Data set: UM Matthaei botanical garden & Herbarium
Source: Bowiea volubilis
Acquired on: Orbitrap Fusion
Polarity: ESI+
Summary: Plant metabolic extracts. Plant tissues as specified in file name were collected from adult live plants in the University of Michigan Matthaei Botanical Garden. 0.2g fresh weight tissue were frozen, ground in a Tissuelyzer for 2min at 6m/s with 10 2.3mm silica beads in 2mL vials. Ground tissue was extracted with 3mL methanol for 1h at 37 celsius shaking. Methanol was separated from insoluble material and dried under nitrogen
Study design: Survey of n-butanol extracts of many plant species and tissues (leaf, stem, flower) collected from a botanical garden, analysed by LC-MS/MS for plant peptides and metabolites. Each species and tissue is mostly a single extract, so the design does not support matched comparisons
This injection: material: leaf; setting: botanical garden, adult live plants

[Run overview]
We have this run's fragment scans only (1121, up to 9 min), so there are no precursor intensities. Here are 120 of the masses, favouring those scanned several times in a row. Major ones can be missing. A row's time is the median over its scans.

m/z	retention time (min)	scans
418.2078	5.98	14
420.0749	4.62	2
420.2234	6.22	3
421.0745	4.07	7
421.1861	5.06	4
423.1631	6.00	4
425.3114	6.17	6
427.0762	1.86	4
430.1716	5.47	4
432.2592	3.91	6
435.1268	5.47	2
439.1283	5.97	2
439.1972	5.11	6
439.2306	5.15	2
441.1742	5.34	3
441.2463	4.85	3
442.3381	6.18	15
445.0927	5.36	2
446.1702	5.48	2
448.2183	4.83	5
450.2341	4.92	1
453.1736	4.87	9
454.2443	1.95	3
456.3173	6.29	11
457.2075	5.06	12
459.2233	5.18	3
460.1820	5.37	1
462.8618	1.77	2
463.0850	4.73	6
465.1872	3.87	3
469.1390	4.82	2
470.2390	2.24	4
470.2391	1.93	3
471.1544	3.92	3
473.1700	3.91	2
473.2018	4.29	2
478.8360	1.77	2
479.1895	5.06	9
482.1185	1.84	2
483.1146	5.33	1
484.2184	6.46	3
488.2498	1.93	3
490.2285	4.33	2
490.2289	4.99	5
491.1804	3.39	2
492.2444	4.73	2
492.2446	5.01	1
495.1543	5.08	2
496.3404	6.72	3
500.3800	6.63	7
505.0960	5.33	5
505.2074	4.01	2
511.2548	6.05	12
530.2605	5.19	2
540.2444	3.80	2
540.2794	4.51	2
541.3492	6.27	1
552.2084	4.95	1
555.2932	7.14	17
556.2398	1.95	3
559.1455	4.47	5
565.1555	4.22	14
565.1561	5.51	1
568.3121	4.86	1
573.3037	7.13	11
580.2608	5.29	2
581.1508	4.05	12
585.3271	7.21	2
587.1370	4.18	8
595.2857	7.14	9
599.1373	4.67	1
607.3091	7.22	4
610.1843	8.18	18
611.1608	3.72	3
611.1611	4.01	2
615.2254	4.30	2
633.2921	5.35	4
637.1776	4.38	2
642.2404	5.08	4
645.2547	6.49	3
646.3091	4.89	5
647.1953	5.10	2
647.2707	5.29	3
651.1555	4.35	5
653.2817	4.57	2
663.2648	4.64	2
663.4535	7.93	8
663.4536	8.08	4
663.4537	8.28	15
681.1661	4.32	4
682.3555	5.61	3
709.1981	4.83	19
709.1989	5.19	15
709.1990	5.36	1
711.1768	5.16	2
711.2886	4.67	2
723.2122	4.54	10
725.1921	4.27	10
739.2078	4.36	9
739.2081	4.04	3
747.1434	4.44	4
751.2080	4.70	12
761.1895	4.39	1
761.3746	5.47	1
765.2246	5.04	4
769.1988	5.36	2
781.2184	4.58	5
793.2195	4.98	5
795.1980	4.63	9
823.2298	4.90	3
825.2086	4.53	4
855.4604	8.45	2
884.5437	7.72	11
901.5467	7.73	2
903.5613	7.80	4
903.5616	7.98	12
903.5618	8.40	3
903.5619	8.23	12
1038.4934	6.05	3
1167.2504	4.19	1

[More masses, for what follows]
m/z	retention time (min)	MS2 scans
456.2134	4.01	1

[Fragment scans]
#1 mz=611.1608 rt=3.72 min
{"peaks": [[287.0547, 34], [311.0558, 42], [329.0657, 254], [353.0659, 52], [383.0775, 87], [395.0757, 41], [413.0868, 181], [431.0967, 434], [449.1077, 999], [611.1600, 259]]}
C27H30O16, [M+H]+, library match (level 2). SMILES O=c1cc(-c2ccc(O)c(O)c2)oc2c(C3OC(CO)C(O)C(O)C3OC3OC(CO)C(O)C(O)C3O)c(O)cc(O)c12 No standard was run, so an isomer is possible.
Fragment ions: 287.0547: C15H11O6+ | 311.0558: C17H11O6+ | 329.0657: C17H13O7+ | 353.0659: C19H13O7+ | 383.0775: C20H15O8+ | 413.0868: C21H17O9+ loss of C6H14O7 | 431.0967: C21H19O10+ loss of C6H12O6 | 449.1077: C21H21O11+ loss of C6H10O5 | 611.1600: C27H31O16+ (precursor)

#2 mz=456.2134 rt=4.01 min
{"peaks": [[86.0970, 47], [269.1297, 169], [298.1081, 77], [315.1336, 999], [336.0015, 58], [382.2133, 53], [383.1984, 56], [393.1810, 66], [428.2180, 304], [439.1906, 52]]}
Tentatively Renieramide, CC(C)CC1NC(=O)C(N)Cc2ccc(O)c(c2)Oc2ccc(cc2)CC(C(=O)O)NC1=O or a related isomer (C24H29N3O6, [M+H]+).
Fragment ions: 86.0970: C5H12N+ | 269.1297: C16H17N2O2+ loss of C8H13NO4 | 298.1081: C17H16NO4+ loss of C7H14N2O2 | 315.1336: C17H19N2O4+ loss of C7H11NO2 | 382.2133: C22H28N3O3+ loss of C2H2O3 | 383.1984: C22H27N2O4+ loss of C2H3NO2 | 393.1810: C23H25N2O4+ loss of CH5NO2 | 428.2180: C23H30N3O5+ loss of CO

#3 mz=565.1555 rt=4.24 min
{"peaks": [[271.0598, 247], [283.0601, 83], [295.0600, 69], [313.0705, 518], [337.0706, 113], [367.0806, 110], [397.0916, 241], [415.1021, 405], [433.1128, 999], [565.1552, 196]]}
Likely formula C26H28O14 ([M+H]+, ion C26H29O14+).
Fragment ions: 271.0598: C15H11O5+ | 283.0601: C16H11O5+ | 295.0600: C17H11O5+ | 313.0705: C17H13O6+ | 337.0706: C19H13O6+ | 367.0806: C20H15O7+ loss of C6H14O7 | 397.0916: C21H17O8+ loss of C5H12O6 | 415.1021: C21H19O9+ loss of C5H10O5 | 433.1128: C21H21O10+ loss of C5H8O4 | 565.1552: C26H29O14+ (precursor)
Structure candidates for C26H28O14 [M+H]+, most likely first: O=c1cc(-c2ccc(O)cc2)oc2c(C3OC(CO)C(O)C(O)C3OC3OCC(O)C(O)C3O)c(O)cc(O)c12 (34%) | Isovitexin 2''-O-arabinoside, O=c1cc(-c2ccc(O)cc2)oc2cc(O)c(C3OC(CO)C(O)C(O)C3OC3OCC(O)C(O)C3O)c(O)c12 (13%) | other (53%)

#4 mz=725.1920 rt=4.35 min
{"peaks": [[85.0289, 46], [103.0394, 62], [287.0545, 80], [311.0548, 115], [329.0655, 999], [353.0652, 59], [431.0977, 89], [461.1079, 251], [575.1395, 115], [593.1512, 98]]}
Likely formula C32H36O19 ([M+H]+, ion C32H37O19+). Class: Flavonoids.
Fragment ions: 85.0289: C4H5O2+ | 103.0394: C4H7O3+ | 287.0545: C15H11O6+ | 311.0548: C17H11O6+ | 329.0655: C17H13O7+ | 353.0652: C19H13O7+ | 431.0977: C21H19O10+ | 461.1079: C22H21O11+ | 575.1395: C27H27O14+ loss of C5H10O5 | 593.1512: C27H29O15+ loss of C5H8O4
Structure candidates for C32H36O19 [M+H]+, most likely first: CC(O)(CC(=O)O)CC(=O)OCC1OC(c2c(O)cc(O)c3c(=O)cc(-c4ccc(O)c(O)c4)oc23)C(OC2OCC(O)C(O)C2O)C(O)C1O (in silico) (10%) | other (90%)

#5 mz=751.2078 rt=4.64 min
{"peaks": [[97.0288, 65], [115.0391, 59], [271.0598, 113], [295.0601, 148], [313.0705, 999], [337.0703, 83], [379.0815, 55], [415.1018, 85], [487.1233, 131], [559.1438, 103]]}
Likely formula C34H38O19 ([M+H]+, ion C34H39O19+).
Fragment ions: 97.0288: C5H5O2+ | 115.0391: C5H7O3+ | 271.0598: C15H11O5+ | 295.0601: C17H11O5+ | 313.0705: C17H13O6+ | 337.0703: C19H13O6+ | 379.0815: C21H15O7+ | 415.1018: C21H19O9+ | 487.1233: C24H23O11+ | 559.1438: C27H27O13+ loss of C7H12O6

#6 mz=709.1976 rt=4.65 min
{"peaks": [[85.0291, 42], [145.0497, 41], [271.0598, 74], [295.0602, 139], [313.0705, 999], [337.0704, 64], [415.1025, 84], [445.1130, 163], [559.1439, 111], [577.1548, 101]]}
Likely formula C32H36O18 ([M+H]+, ion C32H37O18+).
Fragment ions: 85.0291: C4H5O2+ | 145.0497: C6H9O4+ | 271.0598: C15H11O5+ | 295.0602: C17H11O5+ | 313.0705: C17H13O6+ | 337.0704: C19H13O6+ | 415.1025: C21H19O9+ | 445.1130: C22H21O10+ | 559.1439: C27H27O13+ loss of C5H10O5 | 577.1548: C27H29O14+ loss of C5H8O4

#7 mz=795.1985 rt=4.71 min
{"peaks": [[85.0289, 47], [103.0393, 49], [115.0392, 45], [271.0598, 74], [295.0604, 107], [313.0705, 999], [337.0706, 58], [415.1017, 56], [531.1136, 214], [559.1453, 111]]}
Likely formula C35H38O21 ([M+H]+, ion C35H39O21+).
Fragment ions: 85.0289: C4H5O2+ | 103.0393: C4H7O3+ | 115.0392: C5H7O3+ | 271.0598: C15H11O5+ | 295.0604: C17H11O5+ | 313.0705: C17H13O6+ | 337.0706: C19H13O6+ | 415.1017: C21H19O9+ | 531.1136: C25H23O13+ | 559.1453: C27H27O13+

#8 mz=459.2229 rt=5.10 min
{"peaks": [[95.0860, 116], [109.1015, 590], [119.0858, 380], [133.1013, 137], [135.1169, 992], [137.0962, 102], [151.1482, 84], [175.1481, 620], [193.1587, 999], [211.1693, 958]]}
Tentatively CC1=CC(=O)CC(C)(C)C1CCC(C)OC1OC(COC(=O)CC(=O)O)C(O)C(O)C1O or a related isomer (C22H34O10, [M+H]+).
Fragment ions: 95.0860: C7H11+ | 109.1015: C8H13+ | 119.0858: C9H11+ | 133.1013: C10H13+ | 135.1169: C10H15+ | 137.0962: C9H13O+ | 151.1482: C11H19+ | 175.1481: C13H19+ | 193.1587: C13H21O+ | 211.1693: C13H23O2+

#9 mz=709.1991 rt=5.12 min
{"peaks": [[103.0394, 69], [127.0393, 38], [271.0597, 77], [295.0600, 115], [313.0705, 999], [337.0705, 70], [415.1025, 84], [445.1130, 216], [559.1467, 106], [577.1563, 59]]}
Likely formula C32H36O18 ([M+H]+, ion C32H37O18+).
Fragment ions: 103.0394: C4H7O3+ | 271.0597: C15H11O5+ | 295.0600: C17H11O5+ | 313.0705: C17H13O6+ | 337.0705: C19H13O6+ | 415.1025: C21H19O9+ | 445.1130: C22H21O10+ | 559.1467: C27H27O13+ loss of C5H10O5 | 577.1563: C27H29O14+ loss of C5H8O4

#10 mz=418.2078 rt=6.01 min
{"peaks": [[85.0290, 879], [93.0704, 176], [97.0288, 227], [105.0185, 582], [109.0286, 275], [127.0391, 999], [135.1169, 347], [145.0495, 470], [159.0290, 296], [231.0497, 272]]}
Level 3: related to the [M+NH4]+ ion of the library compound, Cc1cc(OC2OC(COC(=O)CC(=O)O)C(O)C(O)C2O)c(C(C)C)cc1O, with +H2 -O (-13.9793 Da). So [M+NH4]+ of C19H28O9. Probably a carbonyl reduced to CH2; the site is not known. The formula is firmer than the structure.
Fragment ions: 85.0290: C4H5O2+ | 97.0288: C5H5O2+ | 105.0185: C3H5O4+ | 109.0286: C6H5O2+ | 127.0391: C6H7O3+ | 135.1169: C10H15+ | 145.0495: C6H9O4+ | 159.0290: C6H7O5+ | 231.0497: C9H11O7+ loss of C10H21NO2

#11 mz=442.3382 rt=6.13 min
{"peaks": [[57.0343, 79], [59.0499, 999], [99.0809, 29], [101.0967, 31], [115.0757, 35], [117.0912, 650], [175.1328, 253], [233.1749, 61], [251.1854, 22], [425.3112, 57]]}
[M+NH4]+ of C21H44O8, probably PPG (7), CC(O)COC(C)COC(C)COC(C)COC(C)COC(C)COC(C)CO. Class: Organooxygen compounds.
Fragment ions: 57.0343: C3H5O+ | 59.0499: C3H7O+ | 117.0912: C6H13O2+ | 175.1328: C9H19O3+ | 233.1749: C12H25O4+ | 425.3112: C21H45O8+ loss of NH3
Structure candidates for C21H44O8 [M+NH4]+, most likely first: PPG (7), CC(O)COC(C)COC(C)COC(C)COC(C)COC(C)COC(C)CO (86%) | CC(O)COCC(C)OCC(C)OCC(C)OCC(C)OCC(C)OCC(C)O (3%) | other (11%)

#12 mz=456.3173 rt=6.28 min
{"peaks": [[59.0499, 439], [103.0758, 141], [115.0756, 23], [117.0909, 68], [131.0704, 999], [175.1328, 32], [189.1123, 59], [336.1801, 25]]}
Likely formula C21H42O9 ([M+NH4]+, ion C21H46NO9+).
Fragment ions: 59.0499: C3H7O+ | 103.0758: C5H11O2+ | 117.0909: C6H13O2+ | 131.0704: C6H11O3+ | 189.1123: C9H17O4+
Structure candidates for C21H42O9 [M+NH4]+, most likely first: CC(O)COC(C)COC(C)COC(C)COC(C)COC(C)COC(C)C(=O)O (in silico) (15%) | CC(O)COC(C)COC(C)COC(C)COC(C)COC(C)COCCC(=O)O (5%) | other (80%)

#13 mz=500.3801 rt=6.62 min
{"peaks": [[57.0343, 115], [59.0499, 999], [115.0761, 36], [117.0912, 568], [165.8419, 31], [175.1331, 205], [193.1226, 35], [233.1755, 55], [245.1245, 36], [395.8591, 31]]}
[M+NH4]+ of C24H50O9, probably PPG (8), CC(O)COC(C)COC(C)COC(C)COC(C)COC(C)COC(C)COC(C)CO. Class: Organooxygen compounds.
Fragment ions: 57.0343: C3H5O+ | 59.0499: C3H7O+ | 117.0912: C6H13O2+ | 175.1331: C9H19O3+ | 233.1755: C12H25O4+
Structure candidates for C24H50O9 [M+NH4]+, most likely first: PPG (8), CC(O)COC(C)COC(C)COC(C)COC(C)COC(C)COC(C)COC(C)CO (72%) | CC(O)COC(C)COC(C)COC(C)COCC(C)OCC(C)OCC(C)OCC(C)O (6%) | other (22%)

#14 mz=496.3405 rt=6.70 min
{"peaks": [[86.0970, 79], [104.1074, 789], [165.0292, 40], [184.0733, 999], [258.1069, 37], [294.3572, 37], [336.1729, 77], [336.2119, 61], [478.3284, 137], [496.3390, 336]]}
LPC 16:0, C24H50NO7P, [M+H]+; lysophosphatidylcholine by its class-specific fragments.
Fragment ions: 86.0970: C5H12N+ | 104.1074: C5H14NO+ | 184.0733: C5H15NO4P+ | 478.3284: C24H49NO6P+ loss of H2O | 496.3390: C24H51NO7P+ (precursor)

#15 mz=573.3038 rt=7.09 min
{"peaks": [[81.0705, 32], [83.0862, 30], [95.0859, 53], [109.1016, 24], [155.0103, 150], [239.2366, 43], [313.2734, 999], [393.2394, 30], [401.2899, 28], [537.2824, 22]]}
[M+H]+ of LPI 16:0, C25H49O12P.
Fragment ions: 95.0859: C7H11+ | 155.0103: C3H8O5P+ | 239.2366: C16H31O+ | 313.2734: C19H37O3+

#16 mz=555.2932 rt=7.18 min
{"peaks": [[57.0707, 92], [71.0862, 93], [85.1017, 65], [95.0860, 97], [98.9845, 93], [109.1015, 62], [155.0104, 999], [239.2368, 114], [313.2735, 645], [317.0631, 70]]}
Likely the lipid LPI 16:0 (C25H49O12P, [M+H-H2O]+).
Fragment ions: 57.0707: C4H9+ | 71.0862: C5H11+ | 85.1017: C6H13+ | 95.0860: C7H11+ | 98.9845: H4O4P+ | 109.1015: C8H13+ | 155.0104: C3H8O5P+ | 239.2368: C16H31O+ | 313.2735: C19H37O3+ | 317.0631: C9H18O10P+

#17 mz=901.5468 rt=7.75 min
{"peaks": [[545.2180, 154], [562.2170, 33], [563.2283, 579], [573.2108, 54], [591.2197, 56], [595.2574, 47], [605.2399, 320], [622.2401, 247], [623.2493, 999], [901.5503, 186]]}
Tentatively C=CC1=C(C)C2=NC1=CC1=NC(=C(CC)C1=CO)C=c1[nH]c3c(c1C)C(=O)C(O)(C(=O)OC)C=3C1=NC(=C2)C(C)C1CCC(=O)OCC=C(C)CCCC(C)CCCC(C)CCCC(C)C or a related isomer (C55H72N4O7, [M+H]+).
Fragment ions: 545.2180: C33H29N4O4+ | 563.2283: C33H31N4O5+ | 573.2108: C34H29N4O5+ | 595.2574: C34H35N4O6+ | 605.2399: C35H33N4O6+ | 622.2401: C35H34N4O7+• | 623.2493: C35H35N4O7+ | 901.5503: C55H73N4O7+ (precursor)

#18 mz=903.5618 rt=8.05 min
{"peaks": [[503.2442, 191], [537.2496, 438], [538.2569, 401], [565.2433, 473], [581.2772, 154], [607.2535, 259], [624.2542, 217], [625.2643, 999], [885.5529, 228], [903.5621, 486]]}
Tentatively C=Cc1c(C)c2cc3nc(c4c5nc(cc6[nH]c(cc1[nH]2)c(C)c6CC)C(C)=C5C(=O)OC4(O)C(=O)OC)C(CCC(=O)OCC=C(C)CCCC(C)CCCC(C)CCCC(C)C)C3C or a related isomer (C55H74N4O7, [M+H]+). Class: Tetrapyrroles and derivatives.
Fragment ions: 537.2496: C32H33N4O4+ | 565.2433: C33H33N4O5+ | 581.2772: C34H37N4O5+ | 607.2535: C35H35N4O6+ | 625.2643: C35H37N4O7+ | 885.5529: C55H73N4O6+ loss of H2O | 903.5621: C55H75N4O7+ (precursor)

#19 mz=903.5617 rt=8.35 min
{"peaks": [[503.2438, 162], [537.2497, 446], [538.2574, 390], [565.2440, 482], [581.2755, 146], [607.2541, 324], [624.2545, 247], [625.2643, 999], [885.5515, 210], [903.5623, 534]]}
Tentatively C=Cc1c(C)c2cc3nc(c4c5nc(cc6[nH]c(cc1[nH]2)c(C)c6CC)C(C)=C5C(=O)OC4(O)C(=O)OC)C(CCC(=O)OCC=C(C)CCCC(C)CCCC(C)CCCC(C)C)C3C or a related isomer (C55H74N4O7, [M+H]+).
Fragment ions: 537.2497: C32H33N4O4+ | 565.2440: C33H33N4O5+ | 581.2755: C34H37N4O5+ | 607.2541: C35H35N4O6+ | 625.2643: C35H37N4O7+ | 885.5515: C55H73N4O6+ loss of H2O | 903.5623: C55H75N4O7+ (precursor)

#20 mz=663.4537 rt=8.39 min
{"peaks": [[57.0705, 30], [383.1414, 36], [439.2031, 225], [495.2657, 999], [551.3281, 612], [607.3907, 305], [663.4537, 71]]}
Tris(2,4-di-tert-butylphenyl)phosphate, C42H63O4P, [M+H]+, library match (level 2). SMILES CC(C)(C)c1ccc(OP(=O)(Oc2ccc(C(C)(C)C)cc2C(C)(C)C)Oc2ccc(C(C)(C)C)cc2C(C)(C)C)c(C(C)(C)C)c1.
Fragment ions: 383.1414: C22H24O4P+ | 439.2031: C26H32O4P+ | 495.2657: C30H40O4P+ loss of C12H24 | 551.3281: C34H48O4P+ loss of C8H16 | 607.3907: C38H56O4P+ loss of C4H8 | 663.4537: C42H64O4P+ (precursor)

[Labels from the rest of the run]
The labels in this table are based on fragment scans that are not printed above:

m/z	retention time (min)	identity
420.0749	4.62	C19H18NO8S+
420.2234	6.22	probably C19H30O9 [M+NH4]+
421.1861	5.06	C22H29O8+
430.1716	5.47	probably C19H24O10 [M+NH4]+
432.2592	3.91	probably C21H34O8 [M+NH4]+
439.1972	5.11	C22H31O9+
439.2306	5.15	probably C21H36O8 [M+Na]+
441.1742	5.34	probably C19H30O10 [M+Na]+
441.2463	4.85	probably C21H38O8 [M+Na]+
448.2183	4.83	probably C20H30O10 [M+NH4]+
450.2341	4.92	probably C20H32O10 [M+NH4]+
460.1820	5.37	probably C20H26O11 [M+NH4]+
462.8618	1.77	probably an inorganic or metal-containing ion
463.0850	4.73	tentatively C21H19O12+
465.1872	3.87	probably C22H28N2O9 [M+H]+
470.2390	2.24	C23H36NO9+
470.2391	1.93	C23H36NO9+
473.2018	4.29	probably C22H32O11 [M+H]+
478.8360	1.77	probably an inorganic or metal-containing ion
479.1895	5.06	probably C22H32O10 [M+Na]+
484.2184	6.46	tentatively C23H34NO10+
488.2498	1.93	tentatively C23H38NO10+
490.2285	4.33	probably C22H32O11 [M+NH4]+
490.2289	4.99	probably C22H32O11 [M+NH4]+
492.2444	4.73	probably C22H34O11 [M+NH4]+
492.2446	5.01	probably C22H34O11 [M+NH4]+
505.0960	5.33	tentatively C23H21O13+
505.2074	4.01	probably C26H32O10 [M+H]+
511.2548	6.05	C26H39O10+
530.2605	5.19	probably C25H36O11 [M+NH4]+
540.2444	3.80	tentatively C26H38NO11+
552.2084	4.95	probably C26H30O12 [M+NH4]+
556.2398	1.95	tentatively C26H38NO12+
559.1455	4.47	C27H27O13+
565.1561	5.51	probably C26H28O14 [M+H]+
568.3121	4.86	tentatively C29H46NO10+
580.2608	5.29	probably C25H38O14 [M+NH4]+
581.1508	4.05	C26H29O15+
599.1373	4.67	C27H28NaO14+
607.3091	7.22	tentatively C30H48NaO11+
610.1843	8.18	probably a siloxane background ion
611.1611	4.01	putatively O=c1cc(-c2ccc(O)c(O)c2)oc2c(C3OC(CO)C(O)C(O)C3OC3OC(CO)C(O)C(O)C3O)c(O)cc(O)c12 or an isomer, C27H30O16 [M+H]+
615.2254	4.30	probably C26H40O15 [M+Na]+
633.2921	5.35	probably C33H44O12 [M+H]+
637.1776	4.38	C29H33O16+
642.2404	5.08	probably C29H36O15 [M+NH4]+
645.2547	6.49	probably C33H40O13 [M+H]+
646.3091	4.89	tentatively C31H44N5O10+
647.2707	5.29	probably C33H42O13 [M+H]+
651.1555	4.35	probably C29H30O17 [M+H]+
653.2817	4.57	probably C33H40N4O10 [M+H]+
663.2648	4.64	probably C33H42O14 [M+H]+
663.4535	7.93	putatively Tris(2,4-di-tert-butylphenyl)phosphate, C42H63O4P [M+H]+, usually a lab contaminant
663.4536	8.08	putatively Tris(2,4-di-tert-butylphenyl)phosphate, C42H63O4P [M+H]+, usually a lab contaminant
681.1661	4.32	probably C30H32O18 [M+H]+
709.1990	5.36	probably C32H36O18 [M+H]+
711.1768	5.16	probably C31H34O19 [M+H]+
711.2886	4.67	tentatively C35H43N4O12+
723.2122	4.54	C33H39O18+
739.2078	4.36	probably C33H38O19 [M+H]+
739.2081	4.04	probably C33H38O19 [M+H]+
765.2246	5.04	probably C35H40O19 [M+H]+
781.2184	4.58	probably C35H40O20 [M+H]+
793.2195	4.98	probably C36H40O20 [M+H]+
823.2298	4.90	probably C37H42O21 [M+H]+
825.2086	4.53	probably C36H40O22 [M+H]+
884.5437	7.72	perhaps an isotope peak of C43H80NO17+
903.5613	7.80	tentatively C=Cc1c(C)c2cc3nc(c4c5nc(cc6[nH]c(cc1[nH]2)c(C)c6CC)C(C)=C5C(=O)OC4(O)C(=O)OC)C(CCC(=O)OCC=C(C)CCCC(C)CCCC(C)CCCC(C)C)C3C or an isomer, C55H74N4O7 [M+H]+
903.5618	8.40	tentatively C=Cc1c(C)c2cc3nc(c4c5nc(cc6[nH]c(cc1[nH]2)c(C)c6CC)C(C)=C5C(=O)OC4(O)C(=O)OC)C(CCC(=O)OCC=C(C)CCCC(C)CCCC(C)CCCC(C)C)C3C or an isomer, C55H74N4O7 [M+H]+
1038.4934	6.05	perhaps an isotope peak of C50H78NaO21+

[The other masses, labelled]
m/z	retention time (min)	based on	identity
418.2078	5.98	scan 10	probably C19H28O9 [M+NH4]+
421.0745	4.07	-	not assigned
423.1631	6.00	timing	probably [M+Na]+ of the molecule that gives 418.2078 (C19H28O9)
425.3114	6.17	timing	probably [M+H]+ of the molecule that gives 442.3381 (likely PPG (7)), usually a lab contaminant
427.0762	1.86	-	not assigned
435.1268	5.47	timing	probably [M+Na]+ of the molecule that gives 430.1716 (C19H24O10)
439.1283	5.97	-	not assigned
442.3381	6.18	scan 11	likely PPG (7), C21H44O8 [M+NH4]+, usually a lab contaminant
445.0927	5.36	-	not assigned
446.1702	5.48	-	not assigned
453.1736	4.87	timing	probably [M+Na]+ of the molecule that gives 448.2183 (C20H30O10)
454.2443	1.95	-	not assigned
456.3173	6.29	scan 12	probably C21H42O9 [M+NH4]+
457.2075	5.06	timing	probably [M+H]+ of the molecule that gives 479.1895 (C22H32O10)
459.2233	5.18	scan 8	tentatively CC1=CC(=O)CC(C)(C)C1CCC(C)OC1OC(COC(=O)CC(=O)O)C(O)C(O)C1O or an isomer, C22H34O10 [M+H]+
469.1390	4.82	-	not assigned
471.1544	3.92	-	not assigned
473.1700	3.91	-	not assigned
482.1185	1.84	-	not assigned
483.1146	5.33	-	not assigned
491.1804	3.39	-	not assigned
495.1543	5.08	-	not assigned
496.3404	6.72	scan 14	LPC 16:0, C24H50NO7P [M+H]+
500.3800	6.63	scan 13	likely PPG (8), C24H50O9 [M+NH4]+, usually a lab contaminant
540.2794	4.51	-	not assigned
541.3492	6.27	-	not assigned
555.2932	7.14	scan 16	likely LPI 16:0, C25H49O12P [M+H-H2O]+
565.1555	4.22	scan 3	probably C26H28O14 [M+H]+
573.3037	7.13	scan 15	LPI 16:0, C25H49O12P [M+H]+
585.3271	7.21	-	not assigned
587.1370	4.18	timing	probably [M+Na]+ of the molecule that gives 565.1555 (C26H28O14)
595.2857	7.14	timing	probably [M+Na]+ of the molecule that gives 573.3037 (LPI 16:0)
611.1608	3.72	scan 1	putatively O=c1cc(-c2ccc(O)c(O)c2)oc2c(C3OC(CO)C(O)C(O)C3OC3OC(CO)C(O)C(O)C3O)c(O)cc(O)c12 or an isomer, C27H30O16 [M+H]+
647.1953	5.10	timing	probably [M+Na]+ of the molecule that gives 642.2404 (C29H36O15)
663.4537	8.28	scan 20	putatively Tris(2,4-di-tert-butylphenyl)phosphate, C42H63O4P [M+H]+, usually a lab contaminant
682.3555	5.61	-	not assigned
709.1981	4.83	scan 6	probably C32H36O18 [M+H]+
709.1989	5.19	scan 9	probably C32H36O18 [M+H]+
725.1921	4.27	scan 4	probably C32H36O19 [M+H]+
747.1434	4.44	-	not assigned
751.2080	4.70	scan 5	probably C34H38O19 [M+H]+
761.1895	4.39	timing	probably [M+Na]+ of the molecule that gives 739.2078 (C33H38O19)
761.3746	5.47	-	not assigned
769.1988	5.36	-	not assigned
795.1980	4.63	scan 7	probably C35H38O21 [M+H]+
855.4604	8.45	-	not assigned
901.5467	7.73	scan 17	tentatively C=CC1=C(C)C2=NC1=CC1=NC(=C(CC)C1=CO)C=c1[nH]c3c(c1C)C(=O)C(O)(C(=O)OC)C=3C1=NC(=C2)C(C)C1CCC(=O)OCC=C(C)CCCC(C)CCCC(C)CCCC(C)C or an isomer, C55H72N4O7 [M+H]+
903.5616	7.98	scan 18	tentatively C=Cc1c(C)c2cc3nc(c4c5nc(cc6[nH]c(cc1[nH]2)c(C)c6CC)C(C)=C5C(=O)OC4(O)C(=O)OC)C(CCC(=O)OCC=C(C)CCCC(C)CCCC(C)CCCC(C)C)C3C or an isomer, C55H74N4O7 [M+H]+
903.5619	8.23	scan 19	tentatively C=Cc1c(C)c2cc3nc(c4c5nc(cc6[nH]c(cc1[nH]2)c(C)c6CC)C(C)=C5C(=O)OC4(O)C(=O)OC)C(CCC(=O)OCC=C(C)CCCC(C)CCCC(C)CCCC(C)C)C3C or an isomer, C55H74N4O7 [M+H]+
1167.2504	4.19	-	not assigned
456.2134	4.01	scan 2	tentatively Renieramide or an isomer, C24H29N3O6 [M+H]+

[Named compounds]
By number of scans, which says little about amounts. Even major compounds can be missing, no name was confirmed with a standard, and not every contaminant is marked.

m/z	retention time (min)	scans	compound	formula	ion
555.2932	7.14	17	likely LPI 16:0	C25H49O12P	[M+H-H2O]+
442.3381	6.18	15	likely PPG (7), usually a lab contaminant	C21H44O8	[M+NH4]+
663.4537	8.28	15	putatively Tris(2,4-di-tert-butylphenyl)phosphate, usually a lab contaminant	C42H63O4P	[M+H]+
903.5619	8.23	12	tentatively C=Cc1c(C)c2cc3nc(c4c5nc(cc6[nH]c(cc1[nH]2)c(C)c6CC)C(C)=C5C(=O)OC4(O)C(=O)OC)C(CCC(=O)OCC=C(C)CCCC(C)CCCC(C)CCCC(C)C)C3C or an isomer	C55H74N4O7	[M+H]+
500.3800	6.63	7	likely PPG (8), usually a lab contaminant	C24H50O9	[M+NH4]+
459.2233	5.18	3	tentatively CC1=CC(=O)CC(C)(C)C1CCC(C)OC1OC(COC(=O)CC(=O)O)C(O)C(O)C1O or an isomer	C22H34O10	[M+H]+
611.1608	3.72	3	putatively O=c1cc(-c2ccc(O)c(O)c2)oc2c(C3OC(CO)C(O)C(O)C3OC3OC(CO)C(O)C(O)C3O)c(O)cc(O)c12 or an isomer	C27H30O16	[M+H]+
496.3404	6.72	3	LPC 16:0	C24H50NO7P	[M+H]+
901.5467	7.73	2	tentatively C=CC1=C(C)C2=NC1=CC1=NC(=C(CC)C1=CO)C=c1[nH]c3c(c1C)C(=O)C(O)(C(=O)OC)C=3C1=NC(=C2)C(C)C1CCC(=O)OCC=C(C)CCCC(C)CCCC(C)CCCC(C)C or an isomer	C55H72N4O7	[M+H]+
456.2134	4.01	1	tentatively Renieramide or an isomer	C24H29N3O6	[M+H]+